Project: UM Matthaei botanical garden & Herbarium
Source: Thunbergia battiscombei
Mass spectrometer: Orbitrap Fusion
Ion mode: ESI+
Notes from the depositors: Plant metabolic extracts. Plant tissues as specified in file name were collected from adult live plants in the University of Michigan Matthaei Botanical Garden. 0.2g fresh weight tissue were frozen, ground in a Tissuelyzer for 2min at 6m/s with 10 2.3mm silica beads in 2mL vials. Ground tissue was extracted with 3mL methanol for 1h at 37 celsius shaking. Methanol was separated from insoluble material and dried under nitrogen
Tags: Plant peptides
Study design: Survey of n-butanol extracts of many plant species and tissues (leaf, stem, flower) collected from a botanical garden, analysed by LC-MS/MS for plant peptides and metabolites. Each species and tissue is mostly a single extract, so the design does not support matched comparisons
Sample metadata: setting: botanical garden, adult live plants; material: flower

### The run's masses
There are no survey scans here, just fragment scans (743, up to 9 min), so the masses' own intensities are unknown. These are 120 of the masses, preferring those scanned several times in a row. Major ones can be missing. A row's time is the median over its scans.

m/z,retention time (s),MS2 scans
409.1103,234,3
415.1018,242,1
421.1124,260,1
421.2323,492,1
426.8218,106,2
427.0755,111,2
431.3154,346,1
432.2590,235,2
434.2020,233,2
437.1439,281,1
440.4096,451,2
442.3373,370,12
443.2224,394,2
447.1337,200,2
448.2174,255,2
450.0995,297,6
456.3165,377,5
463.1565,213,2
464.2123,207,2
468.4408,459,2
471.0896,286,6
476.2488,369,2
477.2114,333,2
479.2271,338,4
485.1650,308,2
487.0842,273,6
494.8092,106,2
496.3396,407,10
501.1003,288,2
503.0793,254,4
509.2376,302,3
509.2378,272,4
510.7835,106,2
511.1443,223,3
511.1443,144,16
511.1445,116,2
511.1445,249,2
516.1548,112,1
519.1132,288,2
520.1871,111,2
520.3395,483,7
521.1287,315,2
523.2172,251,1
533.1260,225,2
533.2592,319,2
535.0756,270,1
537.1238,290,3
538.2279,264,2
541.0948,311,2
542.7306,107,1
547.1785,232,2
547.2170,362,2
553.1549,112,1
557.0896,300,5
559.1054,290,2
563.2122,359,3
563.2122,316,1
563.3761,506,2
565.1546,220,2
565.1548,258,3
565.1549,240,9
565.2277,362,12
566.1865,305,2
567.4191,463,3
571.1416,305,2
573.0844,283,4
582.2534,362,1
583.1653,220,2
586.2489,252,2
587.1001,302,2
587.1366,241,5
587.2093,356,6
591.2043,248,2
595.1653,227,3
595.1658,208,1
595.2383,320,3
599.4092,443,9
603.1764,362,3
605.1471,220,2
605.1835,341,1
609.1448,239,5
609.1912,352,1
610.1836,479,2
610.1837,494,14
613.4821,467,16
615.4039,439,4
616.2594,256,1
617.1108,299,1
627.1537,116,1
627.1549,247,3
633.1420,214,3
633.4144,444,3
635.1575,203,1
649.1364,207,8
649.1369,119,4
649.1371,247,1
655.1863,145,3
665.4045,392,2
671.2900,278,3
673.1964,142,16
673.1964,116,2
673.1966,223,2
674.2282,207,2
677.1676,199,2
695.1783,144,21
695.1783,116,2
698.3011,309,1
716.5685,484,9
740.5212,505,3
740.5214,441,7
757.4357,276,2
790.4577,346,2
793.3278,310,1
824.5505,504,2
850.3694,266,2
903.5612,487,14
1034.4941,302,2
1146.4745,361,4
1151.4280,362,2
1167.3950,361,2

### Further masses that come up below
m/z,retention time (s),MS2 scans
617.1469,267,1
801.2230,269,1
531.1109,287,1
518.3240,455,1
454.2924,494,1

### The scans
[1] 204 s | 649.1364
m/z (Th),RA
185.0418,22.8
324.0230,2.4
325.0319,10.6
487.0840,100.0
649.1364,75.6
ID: [M+Na]+ of C27H30O17; a weak lead is q-Gal-glu, O=c1c(OC2OC(CO)C(O)C(O)C2O)c(-c2ccc(O)c(O)c2)oc2cc(OC3OC(CO)C(O)C(O)C3O)cc(O)c12 or something close to it. Likely class: Flavonoids.
Peak assignments:
  185.0418 C6H10NaO5+
  325.0319 C15H10NaO7+
  487.0840 C21H20NaO12+ (C6H10O5 lost)
  649.1364 C27H30NaO17+ (precursor)

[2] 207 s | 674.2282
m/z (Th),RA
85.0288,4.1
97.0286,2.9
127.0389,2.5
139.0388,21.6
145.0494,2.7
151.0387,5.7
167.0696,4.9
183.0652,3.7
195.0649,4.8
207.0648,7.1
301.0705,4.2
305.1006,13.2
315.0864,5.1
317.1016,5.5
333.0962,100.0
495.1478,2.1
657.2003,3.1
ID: [M+NH4]+ of C29H36O17; a weak lead is COc1cc(C2Oc3cc(O)cc(OC4OC(CO)C(O)C(O)C4O)c3C=C2OC2OC(CO)C(O)C(O)C2O)cc(OC)c1O or something close to it.
Candidates for C29H36O17 [M+NH4]+, with the chance of each:
  COc1cc(C2Oc3cc(O)cc(OC4OC(CO)C(O)C(O)C4O)c3C=C2OC2OC(CO)C(O)C(O)C2O)cc(OC)c1O 0.09
  COc1cc(C2Oc3cc(O)cc(O)c3C=C2OC2OC(COC3OC(CO)C(O)C(O)C3O)C(O)C(O)C2O)cc(OC)c1O 0.04
  COc1cc(C2Oc3cc(O)cc(O)c3C=C2OC2OC(CO)C(O)C(O)C2OC2OC(CO)C(O)C(O)C2O)cc(OC)c1O 0.04
  not listed 0.83
Peak assignments:
  85.0288 C4H5O2+
  139.0388 C7H7O3+
  151.0387 C8H7O3+
  167.0696 C9H11O3+
  195.0649 C10H11O4+
  207.0648 C11H11O4+
  301.0705 C16H13O6+
  315.0864 C17H15O6+
  317.1016 C17H17O6+
  333.0962 C17H17O7+

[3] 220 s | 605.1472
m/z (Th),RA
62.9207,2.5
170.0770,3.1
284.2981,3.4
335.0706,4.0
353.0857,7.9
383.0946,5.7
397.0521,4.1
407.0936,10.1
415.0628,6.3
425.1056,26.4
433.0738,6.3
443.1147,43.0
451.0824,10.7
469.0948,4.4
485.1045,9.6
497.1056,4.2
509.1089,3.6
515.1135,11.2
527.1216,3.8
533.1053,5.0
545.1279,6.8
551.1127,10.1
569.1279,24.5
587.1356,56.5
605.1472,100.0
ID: [M+Na]+ of C26H30O15; a weak lead is O=C(CC(=O)c1c(O)c(C2OCC(O)C(O)C2O)c(O)c(C2OC(CO)C(O)C(O)C2O)c1O)c1ccc(O)cc1 or something close to it.
Candidates for C26H30O15 [M+Na]+, with the chance of each:
  O=C(CC(=O)c1c(O)c(C2OCC(O)C(O)C2O)c(O)c(C2OC(CO)C(O)C(O)C2O)c1O)c1ccc(O)cc1 0.37
  not listed 0.63
Peak assignments:
  353.0857 C16H17O9+
  383.0946 C15H20NaO10+
  397.0521 C18H14NaO9+
  407.0936 C17H20NaO10+ (C9H10O5 lost)
  415.0628 C18H16NaO10+ (C8H14O5 lost)
  425.1056 C17H22NaO11+ (C9H8O4 lost)
  433.0738 C18H18NaO11+ (C8H12O4 lost)
  443.1147 C17H24NaO12+ (C9H6O3 lost)
  469.0948 C18H22NaO13+ (C8H8O2 lost)
  485.1045 C22H22NaO11+ (C4H8O4 lost)
  497.1056 C23H22NaO11+ (C3H8O4 lost)
  509.1089 C26H21O11+
  545.1279 C26H25O13+
  587.1356 C26H28NaO14+ (H2O lost)
  605.1472 C26H30NaO15+ (precursor)

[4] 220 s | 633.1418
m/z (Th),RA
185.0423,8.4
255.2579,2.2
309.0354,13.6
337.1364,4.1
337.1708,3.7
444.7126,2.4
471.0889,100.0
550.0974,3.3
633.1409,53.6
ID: [M+Na]+ of C27H30O16; probably kaempferol 3,7-di-O-glucoside, O=c1c(OC2OC(CO)C(O)C(O)C2O)c(-c2ccc(O)cc2)oc2cc(OC3OC(CO)C(O)C(O)C3O)cc(O)c12 or a near isomer.
Candidates for C27H30O16 [M+Na]+, with the chance of each:
  kaempferol 3,7-di-O-glucoside, O=c1c(OC2OC(CO)C(O)C(O)C2O)c(-c2ccc(O)cc2)oc2cc(OC3OC(CO)C(O)C(O)C3O)cc(O)c12 0.16
  Cyanidin-3,5-di-O-glucoside, [O-]c1cc(-c2[o+]c3cc(O)cc(OC4OC(CO)C(O)C(O)C4O)c3cc2OC2OC(CO)C(O)C(O)C2O)ccc1O 0.10
  not listed 0.74
Peak assignments:
  185.0423 C6H10NaO5+
  471.0889 C21H20NaO11+ (C6H10O5 lost)
  633.1409 C27H30NaO16+ (precursor)

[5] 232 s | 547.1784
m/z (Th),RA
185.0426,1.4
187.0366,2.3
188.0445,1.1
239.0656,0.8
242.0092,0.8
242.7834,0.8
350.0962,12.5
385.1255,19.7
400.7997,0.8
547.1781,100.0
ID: [M+Na]+ of C25H32O12; a weak lead is COc1cc(C(O)C(CO)Oc2ccc(C=CCO)cc2OC2OC(CO)C(O)C(O)C2O)ccc1O or something close to it.
Candidates for C25H32O12 [M+Na]+, with the chance of each:
  COc1cc(C(O)C(CO)Oc2ccc(C=CCO)cc2OC2OC(CO)C(O)C(O)C2O)ccc1O 0.16
  COc1cc(C(O)C(O)COc2ccc(C=COC3OC(CO)C(O)C(O)C3O)cc2OC)ccc1O 0.09
  not listed 0.75
Peak assignments:
  185.0426 C6H10NaO5+
  187.0366 C9H8NaO3+
  350.0962 C15H19NaO8+•
  385.1255 C19H22NaO7+ (C6H10O5 lost)
  547.1781 C25H32NaO12+ (precursor)

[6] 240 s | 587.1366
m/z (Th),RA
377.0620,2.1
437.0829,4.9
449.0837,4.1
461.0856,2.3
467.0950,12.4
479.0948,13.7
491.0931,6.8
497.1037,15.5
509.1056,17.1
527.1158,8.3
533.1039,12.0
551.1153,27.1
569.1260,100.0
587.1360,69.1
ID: [M+Na]+ of C26H28O14. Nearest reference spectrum Schaftoside, O=c1cc(-c2ccc(O)cc2)oc2c(C3OCC(O)C(O)C3O)c(O)c(C3OC(CO)C(O)C(O)C3O)c(O)c12; the fit is partial, so an isomer is as likely. The isomer Isoschaftoside (O=c1cc(-c2ccc(O)cc2)oc2c(C3OC(CO)C(O)C(O)C3O)c(O)c(C3OCC(O)C(O)C3O)c(O)c12) fits about as well.
Peak assignments:
  377.0620 C19H14NaO7+
  437.0829 C21H18NaO9+ (C5H10O5 lost)
  449.0837 C22H18NaO9+ (C4H10O5 lost)
  461.0856 C25H17O9+
  467.0950 C22H20NaO10+ (C4H8O4 lost)
  479.0948 C23H20NaO10+ (C3H8O4 lost)
  497.1037 C23H22NaO11+ (C3H6O3 lost)
  509.1056 C24H22NaO11+ (C2H6O3 lost)
  527.1158 C24H24NaO12+ (C2H4O2 lost)
  569.1260 C26H26NaO13+ (H2O lost)
  587.1360 C26H28NaO14+ (precursor)

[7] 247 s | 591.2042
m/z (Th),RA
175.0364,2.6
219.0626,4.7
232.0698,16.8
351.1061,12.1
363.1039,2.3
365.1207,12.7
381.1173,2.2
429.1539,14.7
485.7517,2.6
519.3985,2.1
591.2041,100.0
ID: [M+Na]+ of C27H36O13; a weak lead is Citrusin B, COc1cc(C(O)C(CO)Oc2c(OC)cc(C=CCO)cc2OC)ccc1OC1OC(CO)C(O)C(O)C1O or something close to it. Likely class: Lignan glycosides.
Peak assignments:
  175.0364 C8H8NaO3+
  219.0626 C10H12NaO4+
  232.0698 C11H13NaO4+•
  363.1039 C16H20NaO8+
  365.1207 C16H22NaO8+
  381.1173 C18H21O9+
  429.1539 C23H25O8+
  591.2041 C27H36NaO13+ (precursor)

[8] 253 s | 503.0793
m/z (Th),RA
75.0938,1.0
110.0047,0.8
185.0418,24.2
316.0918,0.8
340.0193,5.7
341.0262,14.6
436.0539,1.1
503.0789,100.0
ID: [M+Na]+ of C21H20O13; a weak lead is Myricetin-3-O-galactoside, O=c1c(OC2OC(CO)C(O)C(O)C2O)c(-c2cc(O)c(O)c(O)c2)oc2cc(O)cc(O)c12 or something close to it. Likely class: Flavonoids.
Peak assignments:
  185.0418 C6H10NaO5+
  340.0193 C15H9NaO8+•
  341.0262 C15H10NaO8+ (C6H10O5 lost)
  503.0789 C21H20NaO13+ (precursor)

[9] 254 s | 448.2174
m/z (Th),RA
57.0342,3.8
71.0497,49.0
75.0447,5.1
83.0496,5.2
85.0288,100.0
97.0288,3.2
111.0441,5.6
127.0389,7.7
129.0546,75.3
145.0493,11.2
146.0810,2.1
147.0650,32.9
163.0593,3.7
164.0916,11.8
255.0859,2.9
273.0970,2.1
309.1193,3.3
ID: [M+NH4]+ of C20H30O10; a weak lead is CC1OC(OC2C(O)C(CO)OC(OCCc3ccccc3)C2O)C(O)C(O)C1O or something close to it.
Peak assignments:
  71.0497 C4H7O+
  75.0447 C3H7O2+
  83.0496 C5H7O+
  85.0288 C4H5O2+
  111.0441 C6H7O2+
  127.0389 C6H7O3+
  129.0546 C6H9O3+
  145.0493 C6H9O4+
  147.0650 C6H11O4+
  164.0916 C6H14NO4+

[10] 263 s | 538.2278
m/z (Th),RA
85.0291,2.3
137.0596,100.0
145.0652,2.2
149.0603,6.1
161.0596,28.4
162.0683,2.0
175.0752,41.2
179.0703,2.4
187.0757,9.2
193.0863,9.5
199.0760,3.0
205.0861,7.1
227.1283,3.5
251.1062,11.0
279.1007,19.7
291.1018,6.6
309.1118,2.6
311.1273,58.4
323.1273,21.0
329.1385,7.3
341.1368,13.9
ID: Level 3: C26H32O11 | [M+NH4]+ | Dehydrodiconiferyl alcohol 4-O-beta-D-glucopyranoside or isomer | c1c(C2Oc3c(OC)cc(C=CCO)cc3C2CO)ccc(OC2OC(CO)C(O)C(O)C2O)c1OC.
Peak assignments:
  85.0291 C4H5O2+
  137.0596 C8H9O2+
  149.0603 C9H9O2+
  161.0596 C10H9O2+
  175.0752 C11H11O2+
  187.0757 C12H11O2+
  193.0863 C11H13O3+
  199.0760 C13H11O2+
  205.0861 C12H13O3+
  251.1062 C17H15O2+
  279.1007 C18H15O3+
  291.1018 C19H15O3+
  311.1273 C19H19O4+
  329.1385 C19H21O5+

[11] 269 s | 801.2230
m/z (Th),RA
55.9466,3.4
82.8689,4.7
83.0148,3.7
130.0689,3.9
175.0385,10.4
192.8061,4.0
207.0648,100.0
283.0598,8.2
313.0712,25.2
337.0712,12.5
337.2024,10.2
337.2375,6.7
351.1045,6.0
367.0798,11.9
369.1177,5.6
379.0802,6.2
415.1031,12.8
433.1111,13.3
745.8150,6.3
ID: [M+H]+ of C38H40O19; a weak lead is 6'''-O-Sinapoylsaponarin, COc1cc(C=CC(=O)OCC2OC(Oc3cc4oc(-c5ccc(O)cc5)cc(=O)c4c(O)c3C3OC(CO)C(O)C(O)C3O)C(O)C(O)C2O)cc(OC)c1O or something close to it. Likely class: Flavonoids.
Candidates for C38H40O19 [M+H]+, with the chance of each:
  6'''-O-Sinapoylsaponarin, COc1cc(C=CC(=O)OCC2OC(Oc3cc4oc(-c5ccc(O)cc5)cc(=O)c4c(O)c3C3OC(CO)C(O)C(O)C3O)C(O)C(O)C2O)cc(OC)c1O 0.14
  2''-O-(6-sinapoylglucosyl)isovitexin, COc1cc(C=CC(=O)OCC2OC(OC3C(c4c(O)cc5oc(-c6ccc(O)cc6)cc(=O)c5c4O)OC(CO)C(O)C3O)C(O)C(O)C2O)cc(OC)c1O 0.09
  not listed 0.77
Peak assignments:
  175.0385 C10H7O3+
  207.0648 C11H11O4+
  283.0598 C16H11O5+
  313.0712 C17H13O6+
  337.0712 C19H13O6+
  369.1177 C17H21O9+
  379.0802 C21H15O7+
  415.1031 C21H19O9+

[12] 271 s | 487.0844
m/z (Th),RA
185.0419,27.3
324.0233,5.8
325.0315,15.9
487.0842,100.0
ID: [M+Na]+ of C21H20O12; a weak lead is Hyperoside, O=c1c(OC2OC(CO)C(O)C(O)C2O)c(-c2ccc(O)c(O)c2)oc2cc(O)cc(O)c12 or something close to it.
Peak assignments:
  185.0419 C6H10NaO5+
  324.0233 C15H9NaO7+•
  325.0315 C15H10NaO7+ (C6H10O5 lost)
  487.0842 C21H20NaO12+ (precursor)

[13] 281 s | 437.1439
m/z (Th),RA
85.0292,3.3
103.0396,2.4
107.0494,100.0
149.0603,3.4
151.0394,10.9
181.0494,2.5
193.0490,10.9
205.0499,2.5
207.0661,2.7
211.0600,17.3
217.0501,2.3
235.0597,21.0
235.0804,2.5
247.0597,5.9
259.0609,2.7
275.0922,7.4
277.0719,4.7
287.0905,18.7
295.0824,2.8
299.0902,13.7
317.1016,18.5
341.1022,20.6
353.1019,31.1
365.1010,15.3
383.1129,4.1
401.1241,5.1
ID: [M+H]+ of C21H24O10; probably Nothofagin, O=C(CCc1ccc(O)cc1)c1c(O)cc(O)c(C2OC(CO)C(O)C(O)C2O)c1O or a near isomer.
Candidates for C21H24O10 [M+H]+, with the chance of each:
  Nothofagin, O=C(CCc1ccc(O)cc1)c1c(O)cc(O)c(C2OC(CO)C(O)C(O)C2O)c1O 0.47
  Phloridzin, O=C(CCc1ccc(O)cc1)c1c(O)cc(O)cc1OC1OC(CO)C(O)C(O)C1O 0.03
  not listed 0.50
Peak assignments:
  107.0494 C7H7O+
  151.0394 C8H7O3+
  193.0490 C10H9O4+
  211.0600 C10H11O5+
  235.0597 C12H11O5+
  247.0597 C13H11O5+ (C8H14O5 lost)
  275.0922 C15H15O5+ (C6H10O5 lost)
  287.0905 C16H15O5+ (C5H10O5 lost)
  317.1016 C17H17O6+ (C4H8O4 lost)
  341.1022 C19H17O6+
  353.1019 C20H17O6+
  365.1010 C21H17O6+
  383.1129 C21H19O7+ (3 H2O lost)

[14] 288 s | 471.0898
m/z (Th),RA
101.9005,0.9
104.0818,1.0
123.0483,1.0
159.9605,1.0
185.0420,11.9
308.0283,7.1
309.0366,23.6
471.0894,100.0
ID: [M+Na]+ of C21H20O11; probably Kaempferol-3-O-glucoside, O=c1c(OC2OC(CO)C(O)C(O)C2O)c(-c2ccc(O)cc2)oc2cc(O)cc(O)c12 or a near isomer.
Peak assignments:
  185.0420 C6H10NaO5+
  308.0283 C15H9NaO6+•
  309.0366 C15H10NaO6+ (C6H10O5 lost)
  471.0894 C21H20NaO11+ (precursor)

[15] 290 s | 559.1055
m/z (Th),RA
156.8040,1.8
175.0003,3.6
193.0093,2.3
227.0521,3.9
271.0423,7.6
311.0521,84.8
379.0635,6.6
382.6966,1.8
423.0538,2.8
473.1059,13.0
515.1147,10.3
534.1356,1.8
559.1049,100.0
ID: [M+Na]+ of C24H24O14; a weak lead is O=C(O)CC(=O)OCC1OC(Oc2cc(O)c3c(c2)OC(c2ccc(O)c(O)c2)CC3=O)C(O)C(O)C1O or something close to it.
Candidates for C24H24O14 [M+Na]+, with the chance of each:
  O=C(O)CC(=O)OCC1OC(Oc2cc(O)c3c(c2)OC(c2ccc(O)c(O)c2)CC3=O)C(O)C(O)C1O 0.30
  O=C(O)CC(=O)OCC1OC(Oc2ccc3c(c2O)OC(c2ccc(O)c(O)c2)CC3=O)C(O)C(O)C1O (in silico) 0.04
  O=C(O)CC(=O)OCC1OC(OC2=C(c3ccc(O)c(O)c3)OC3C=C(O)C=C(O)C3=C2)C(O)C(O)C1O 0.04
  O=C(O)CC(=O)OCC1OC(Oc2cc(O)cc3c2C(=O)CC(c2ccc(O)c(O)c2)O3)C(O)C(O)C1O (in silico) 0.03
  not listed 0.59
Peak assignments:
  175.0003 C7H4NaO4+
  227.0521 C8H12NaO6+
  271.0423 C9H12NaO8+
  311.0521 C15H12NaO6+
  379.0635 C15H16NaO10+ (C9H8O4 lost)
  473.1059 C21H22NaO11+ (C3H2O3 lost)
  515.1147 C23H24NaO12+ (CO2 lost)
  559.1049 C24H24NaO14+ (precursor)

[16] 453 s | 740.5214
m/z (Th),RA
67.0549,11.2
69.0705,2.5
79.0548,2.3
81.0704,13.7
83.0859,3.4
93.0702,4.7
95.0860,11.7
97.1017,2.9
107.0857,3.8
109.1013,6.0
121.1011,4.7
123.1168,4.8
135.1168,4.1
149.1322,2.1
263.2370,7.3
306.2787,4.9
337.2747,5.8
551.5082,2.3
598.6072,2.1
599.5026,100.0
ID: phosphatidylethanolamine; PE 36:4; C41H74NO8P; [M+H]+.
Peak assignments:
  67.0549 C5H7+
  81.0704 C6H9+
  93.0702 C7H9+
  95.0860 C7H11+
  109.1013 C8H13+
  121.1011 C9H13+
  123.1168 C9H15+
  135.1168 C10H15+
  263.2370 C18H31O+
  306.2787 C20H36NO+
  599.5026 C39H67O4+ (C2H8NO4P lost)

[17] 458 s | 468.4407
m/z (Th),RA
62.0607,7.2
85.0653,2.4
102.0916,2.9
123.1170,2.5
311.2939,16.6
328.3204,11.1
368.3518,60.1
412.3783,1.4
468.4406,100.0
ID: [M+H]+ of C29H57NO3; probably CCCCCCCCCCCCCCCCCC(=O)OCCN1C(C)(C)CC(O)CC1(C)C or a near isomer. Likely class: Fatty Acyls.
Peak assignments:
  62.0607 C2H8NO+
  102.0916 C5H12NO+
  123.1170 C9H15+
  311.2939 C20H39O2+ (C9H19NO lost)
  328.3204 C20H42NO2+ (C9H16O lost)
  368.3518 C23H46NO2+ (C6H12O lost)
  468.4406 C29H58NO3+ (precursor)

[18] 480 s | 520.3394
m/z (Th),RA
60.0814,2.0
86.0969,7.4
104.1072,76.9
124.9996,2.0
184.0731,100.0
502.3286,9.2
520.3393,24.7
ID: Lipid: LPC 18:2 (C26H50NO7P, [M+H]+).
Peak assignments:
  86.0969 C5H12N+
  104.1072 C5H14NO+
  184.0731 C5H15NO4P+
  502.3286 C26H49NO6P+ (H2O lost)
  520.3393 C26H51NO7P+ (precursor)

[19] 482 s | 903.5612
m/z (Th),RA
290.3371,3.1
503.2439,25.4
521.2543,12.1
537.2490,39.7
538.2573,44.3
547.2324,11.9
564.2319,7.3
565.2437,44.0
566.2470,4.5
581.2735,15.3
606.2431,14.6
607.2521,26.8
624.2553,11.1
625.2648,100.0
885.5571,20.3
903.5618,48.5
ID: [M+H]+ of C55H74N4O7; a weak lead is C=Cc1c(C)c2cc3nc(c4c5nc(cc6[nH]c(cc1[nH]2)c(C)c6CC)C(C)=C5C(=O)OC4(O)C(=O)OC)C(CCC(=O)OCC=C(C)CCCC(C)CCCC(C)CCCC(C)C)C3C or something close to it.
Peak assignments:
  537.2490 C32H33N4O4+
  547.2324 C33H31N4O4+
  565.2437 C33H33N4O5+
  625.2648 C35H37N4O7+
  903.5618 C55H75N4O7+ (precursor)

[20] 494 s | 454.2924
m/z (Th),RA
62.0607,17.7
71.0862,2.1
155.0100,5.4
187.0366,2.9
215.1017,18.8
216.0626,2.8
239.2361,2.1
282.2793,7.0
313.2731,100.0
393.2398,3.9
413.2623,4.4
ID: lysophosphatidylethanolamine; LPE 16:0; C21H44NO7P; [M+H]+. The spectrum gives chain length, not branching or attachment site.
Peak assignments:
  62.0607 C2H8NO+
  155.0100 C3H8O5P+
  282.2793 C18H36NO+ (C3H9O6P lost)
  313.2731 C19H37O3+ (C2H8NO4P lost)

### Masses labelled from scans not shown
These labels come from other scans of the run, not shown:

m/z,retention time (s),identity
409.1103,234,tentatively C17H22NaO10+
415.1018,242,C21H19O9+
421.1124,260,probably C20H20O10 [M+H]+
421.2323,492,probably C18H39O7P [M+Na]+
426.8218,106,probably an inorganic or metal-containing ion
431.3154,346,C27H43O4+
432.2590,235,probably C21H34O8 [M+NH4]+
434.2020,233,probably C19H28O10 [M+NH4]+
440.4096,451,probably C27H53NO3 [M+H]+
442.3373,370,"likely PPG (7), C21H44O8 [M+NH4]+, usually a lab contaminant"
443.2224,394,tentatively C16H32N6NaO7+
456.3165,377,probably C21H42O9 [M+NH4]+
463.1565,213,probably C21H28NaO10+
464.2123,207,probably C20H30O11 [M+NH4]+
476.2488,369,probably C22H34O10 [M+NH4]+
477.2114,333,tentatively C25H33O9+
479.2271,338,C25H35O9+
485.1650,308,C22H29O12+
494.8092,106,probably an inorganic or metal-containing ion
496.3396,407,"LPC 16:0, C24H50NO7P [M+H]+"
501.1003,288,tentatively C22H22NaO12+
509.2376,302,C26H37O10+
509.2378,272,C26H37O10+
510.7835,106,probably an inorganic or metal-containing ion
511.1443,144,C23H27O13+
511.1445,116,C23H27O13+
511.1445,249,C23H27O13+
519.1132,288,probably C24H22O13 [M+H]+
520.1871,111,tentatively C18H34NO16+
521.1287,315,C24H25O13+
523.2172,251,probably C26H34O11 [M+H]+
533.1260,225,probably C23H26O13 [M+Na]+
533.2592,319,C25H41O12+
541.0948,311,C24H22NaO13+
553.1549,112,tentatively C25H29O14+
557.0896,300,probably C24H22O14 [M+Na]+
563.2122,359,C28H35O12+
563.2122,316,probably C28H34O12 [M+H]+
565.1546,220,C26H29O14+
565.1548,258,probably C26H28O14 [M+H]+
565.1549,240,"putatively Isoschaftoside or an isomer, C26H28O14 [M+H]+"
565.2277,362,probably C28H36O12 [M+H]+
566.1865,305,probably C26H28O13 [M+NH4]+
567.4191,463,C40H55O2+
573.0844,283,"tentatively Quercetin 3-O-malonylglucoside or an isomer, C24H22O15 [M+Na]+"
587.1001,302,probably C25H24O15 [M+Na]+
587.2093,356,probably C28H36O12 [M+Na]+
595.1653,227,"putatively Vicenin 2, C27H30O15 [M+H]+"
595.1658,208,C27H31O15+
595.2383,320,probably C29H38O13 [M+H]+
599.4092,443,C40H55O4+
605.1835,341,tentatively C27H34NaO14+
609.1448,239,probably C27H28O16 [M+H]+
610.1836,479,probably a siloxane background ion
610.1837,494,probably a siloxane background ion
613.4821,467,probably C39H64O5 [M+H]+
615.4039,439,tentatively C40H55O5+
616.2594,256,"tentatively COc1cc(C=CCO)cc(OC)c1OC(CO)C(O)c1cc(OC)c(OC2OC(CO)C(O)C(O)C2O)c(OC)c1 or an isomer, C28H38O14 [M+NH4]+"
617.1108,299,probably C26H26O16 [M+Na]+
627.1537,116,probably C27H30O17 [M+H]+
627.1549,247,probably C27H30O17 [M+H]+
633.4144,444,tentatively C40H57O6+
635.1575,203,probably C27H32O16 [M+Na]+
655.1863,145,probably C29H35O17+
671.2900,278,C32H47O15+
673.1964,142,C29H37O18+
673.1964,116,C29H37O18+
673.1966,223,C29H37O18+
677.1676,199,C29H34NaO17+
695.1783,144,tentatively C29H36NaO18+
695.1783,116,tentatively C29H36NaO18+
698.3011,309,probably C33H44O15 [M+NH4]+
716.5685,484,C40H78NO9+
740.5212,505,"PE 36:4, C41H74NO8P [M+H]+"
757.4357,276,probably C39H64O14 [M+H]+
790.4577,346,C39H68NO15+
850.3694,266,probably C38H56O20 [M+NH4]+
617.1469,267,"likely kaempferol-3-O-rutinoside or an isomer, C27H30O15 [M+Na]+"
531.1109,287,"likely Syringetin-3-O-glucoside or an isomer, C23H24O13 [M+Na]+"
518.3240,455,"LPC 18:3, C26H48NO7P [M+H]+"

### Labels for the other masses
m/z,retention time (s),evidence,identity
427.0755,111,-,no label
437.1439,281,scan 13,"likely Nothofagin or an isomer, C21H24O10 [M+H]+"
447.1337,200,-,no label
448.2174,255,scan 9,"tentatively CC1OC(OC2C(O)C(CO)OC(OCCc3ccccc3)C2O)C(O)C(O)C1O or an isomer, C20H30O10 [M+NH4]+"
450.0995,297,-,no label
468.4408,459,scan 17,"likely CCCCCCCCCCCCCCCCCC(=O)OCCN1C(C)(C)CC(O)CC1(C)C or an isomer, C29H57NO3 [M+H]+, usually a lab contaminant"
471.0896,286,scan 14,"likely Kaempferol-3-O-glucoside or an isomer, C21H20O11 [M+Na]+"
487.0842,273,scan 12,"tentatively Hyperoside or an isomer, C21H20O12 [M+Na]+"
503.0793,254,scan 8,"tentatively Myricetin-3-O-galactoside or an isomer, C21H20O13 [M+Na]+"
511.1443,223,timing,probably [M+H]+ of the molecule that gives 533.1260 (C23H26O13)
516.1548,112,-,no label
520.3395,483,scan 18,"LPC 18:2, C26H50NO7P [M+H]+"
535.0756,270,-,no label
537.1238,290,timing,probably [M+H]+ of the molecule that gives 559.1054 (C24H24O14)
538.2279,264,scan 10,"tentatively Dehydrodiconiferyl alcohol 4-O-beta-D-glucopyranoside or an isomer, C26H32O11 [M+NH4]+"
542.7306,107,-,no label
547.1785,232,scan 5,"tentatively COc1cc(C(O)C(CO)Oc2ccc(C=CCO)cc2OC2OC(CO)C(O)C(O)C2O)ccc1O or an isomer, C25H32O12 [M+Na]+"
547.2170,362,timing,probably [M+H-H2O]+ of the molecule that gives 565.2277 (C28H36O12)
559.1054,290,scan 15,"tentatively O=C(O)CC(=O)OCC1OC(Oc2cc(O)c3c(c2)OC(c2ccc(O)c(O)c2)CC3=O)C(O)C(O)C1O or an isomer, C24H24O14 [M+Na]+"
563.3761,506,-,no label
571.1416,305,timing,probably [M+Na]+ of the molecule that gives 566.1865 (C26H28O13)
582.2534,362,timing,probably [M+NH4]+ of the molecule that gives 565.2277 (C28H36O12)
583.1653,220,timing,probably [M+H]+ of the molecule that gives 605.1471 (C26H30O15)
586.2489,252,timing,probably [M+NH4]+ of the molecule that gives 591.2043 (tentatively Citrusin B or an isomer)
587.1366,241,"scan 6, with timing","tentatively Schaftoside or an isomer, C26H28O14 [M+Na]+, though it may just be [M+Na]+ of the molecule that gives 565.1549 (putatively Isoschaftoside or an isomer)"
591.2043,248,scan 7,"tentatively Citrusin B or an isomer, C27H36O13 [M+Na]+"
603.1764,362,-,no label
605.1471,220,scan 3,"tentatively O=C(CC(=O)c1c(O)c(C2OCC(O)C(O)C2O)c(O)c(C2OC(CO)C(O)C(O)C2O)c1O)c1ccc(O)cc1 or an isomer, C26H30O15 [M+Na]+"
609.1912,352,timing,probably [M+2Na-H]+ of the molecule that gives 587.2093 (C28H36O12)
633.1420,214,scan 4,"likely kaempferol 3,7-di-O-glucoside or an isomer, C27H30O16 [M+Na]+"
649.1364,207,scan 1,"tentatively q-Gal-glu or an isomer, C27H30O17 [M+Na]+"
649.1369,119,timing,probably [M+Na]+ of the molecule that gives 627.1537 (C27H30O17)
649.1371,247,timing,probably [M+Na]+ of the molecule that gives 627.1549 (C27H30O17)
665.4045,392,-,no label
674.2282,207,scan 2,"tentatively COc1cc(C2Oc3cc(O)cc(OC4OC(CO)C(O)C(O)C4O)c3C=C2OC2OC(CO)C(O)C(O)C2O)cc(OC)c1O or an isomer, C29H36O17 [M+NH4]+"
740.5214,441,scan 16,"PE 36:4, C41H74NO8P [M+H]+"
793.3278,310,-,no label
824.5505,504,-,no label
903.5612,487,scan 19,"tentatively C=Cc1c(C)c2cc3nc(c4c5nc(cc6[nH]c(cc1[nH]2)c(C)c6CC)C(C)=C5C(=O)OC4(O)C(=O)OC)C(CCC(=O)OCC=C(C)CCCC(C)CCCC(C)CCCC(C)C)C3C or an isomer, C55H74N4O7 [M+H]+"
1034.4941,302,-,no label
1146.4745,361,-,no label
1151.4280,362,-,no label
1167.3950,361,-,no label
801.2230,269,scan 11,"tentatively 6'''-O-Sinapoylsaponarin or an isomer, C38H40O19 [M+H]+"
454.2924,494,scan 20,"LPE 16:0, C21H44NO7P [M+H]+"

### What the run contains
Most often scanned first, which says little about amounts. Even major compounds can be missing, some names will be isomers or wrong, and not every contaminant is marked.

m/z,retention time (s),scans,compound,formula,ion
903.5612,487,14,tentatively C=Cc1c(C)c2cc3nc(c4c5nc(cc6[nH]c(cc1[nH]2)c(C)c6CC)C(C)=C5C(=O)OC4(O)C(=O)OC)C(CCC(=O)OCC=C(C)CCCC(C)CCCC(C)CCCC(C)C)C3C or an isomer,C55H74N4O7,[M+H]+
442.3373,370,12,"likely PPG (7), usually a lab contaminant",C21H44O8,[M+NH4]+
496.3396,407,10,LPC 16:0,C24H50NO7P,[M+H]+
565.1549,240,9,putatively Isoschaftoside or an isomer,C26H28O14,[M+H]+
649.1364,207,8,tentatively q-Gal-glu or an isomer,C27H30O17,[M+Na]+
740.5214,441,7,PE 36:4,C41H74NO8P,[M+H]+
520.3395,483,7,LPC 18:2,C26H50NO7P,[M+H]+
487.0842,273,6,tentatively Hyperoside or an isomer,C21H20O12,[M+Na]+
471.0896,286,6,likely Kaempferol-3-O-glucoside or an isomer,C21H20O11,[M+Na]+
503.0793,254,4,tentatively Myricetin-3-O-galactoside or an isomer,C21H20O13,[M+Na]+
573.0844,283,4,tentatively Quercetin 3-O-malonylglucoside or an isomer,C24H22O15,[M+Na]+
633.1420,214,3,"likely kaempferol 3,7-di-O-glucoside or an isomer",C27H30O16,[M+Na]+
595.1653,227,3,putatively Vicenin 2,C27H30O15,[M+H]+
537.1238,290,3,tentatively O=C(O)CC(=O)OCC1OC(Oc2cc(O)c3c(c2)OC(c2ccc(O)c(O)c2)CC3=O)C(O)C(O)C1O or an isomer,C24H24O14,probably [M+H]+
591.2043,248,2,tentatively Citrusin B or an isomer,C27H36O13,[M+Na]+
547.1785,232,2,tentatively COc1cc(C(O)C(CO)Oc2ccc(C=CCO)cc2OC2OC(CO)C(O)C(O)C2O)ccc1O or an isomer,C25H32O12,[M+Na]+
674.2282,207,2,tentatively COc1cc(C2Oc3cc(O)cc(OC4OC(CO)C(O)C(O)C4O)c3C=C2OC2OC(CO)C(O)C(O)C2O)cc(OC)c1O or an isomer,C29H36O17,[M+NH4]+
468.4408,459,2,"likely CCCCCCCCCCCCCCCCCC(=O)OCCN1C(C)(C)CC(O)CC1(C)C or an isomer, usually a lab contaminant",C29H57NO3,[M+H]+
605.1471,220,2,tentatively O=C(CC(=O)c1c(O)c(C2OCC(O)C(O)C2O)c(O)c(C2OC(CO)C(O)C(O)C2O)c1O)c1ccc(O)cc1 or an isomer,C26H30O15,[M+Na]+
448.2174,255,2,tentatively CC1OC(OC2C(O)C(CO)OC(OCCc3ccccc3)C2O)C(O)C(O)C1O or an isomer,C20H30O10,[M+NH4]+
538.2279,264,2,tentatively Dehydrodiconiferyl alcohol 4-O-beta-D-glucopyranoside or an isomer,C26H32O11,[M+NH4]+
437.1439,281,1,likely Nothofagin or an isomer,C21H24O10,[M+H]+
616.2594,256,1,tentatively COc1cc(C=CCO)cc(OC)c1OC(CO)C(O)c1cc(OC)c(OC2OC(CO)C(O)C(O)C2O)c(OC)c1 or an isomer,C28H38O14,[M+NH4]+
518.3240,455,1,LPC 18:3,C26H48NO7P,[M+H]+
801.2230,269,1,tentatively 6'''-O-Sinapoylsaponarin or an isomer,C38H40O19,[M+H]+
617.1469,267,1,likely kaempferol-3-O-rutinoside or an isomer,C27H30O15,[M+Na]+
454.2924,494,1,LPE 16:0,C21H44NO7P,[M+H]+
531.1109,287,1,likely Syringetin-3-O-glucoside or an isomer,C23H24O13,[M+Na]+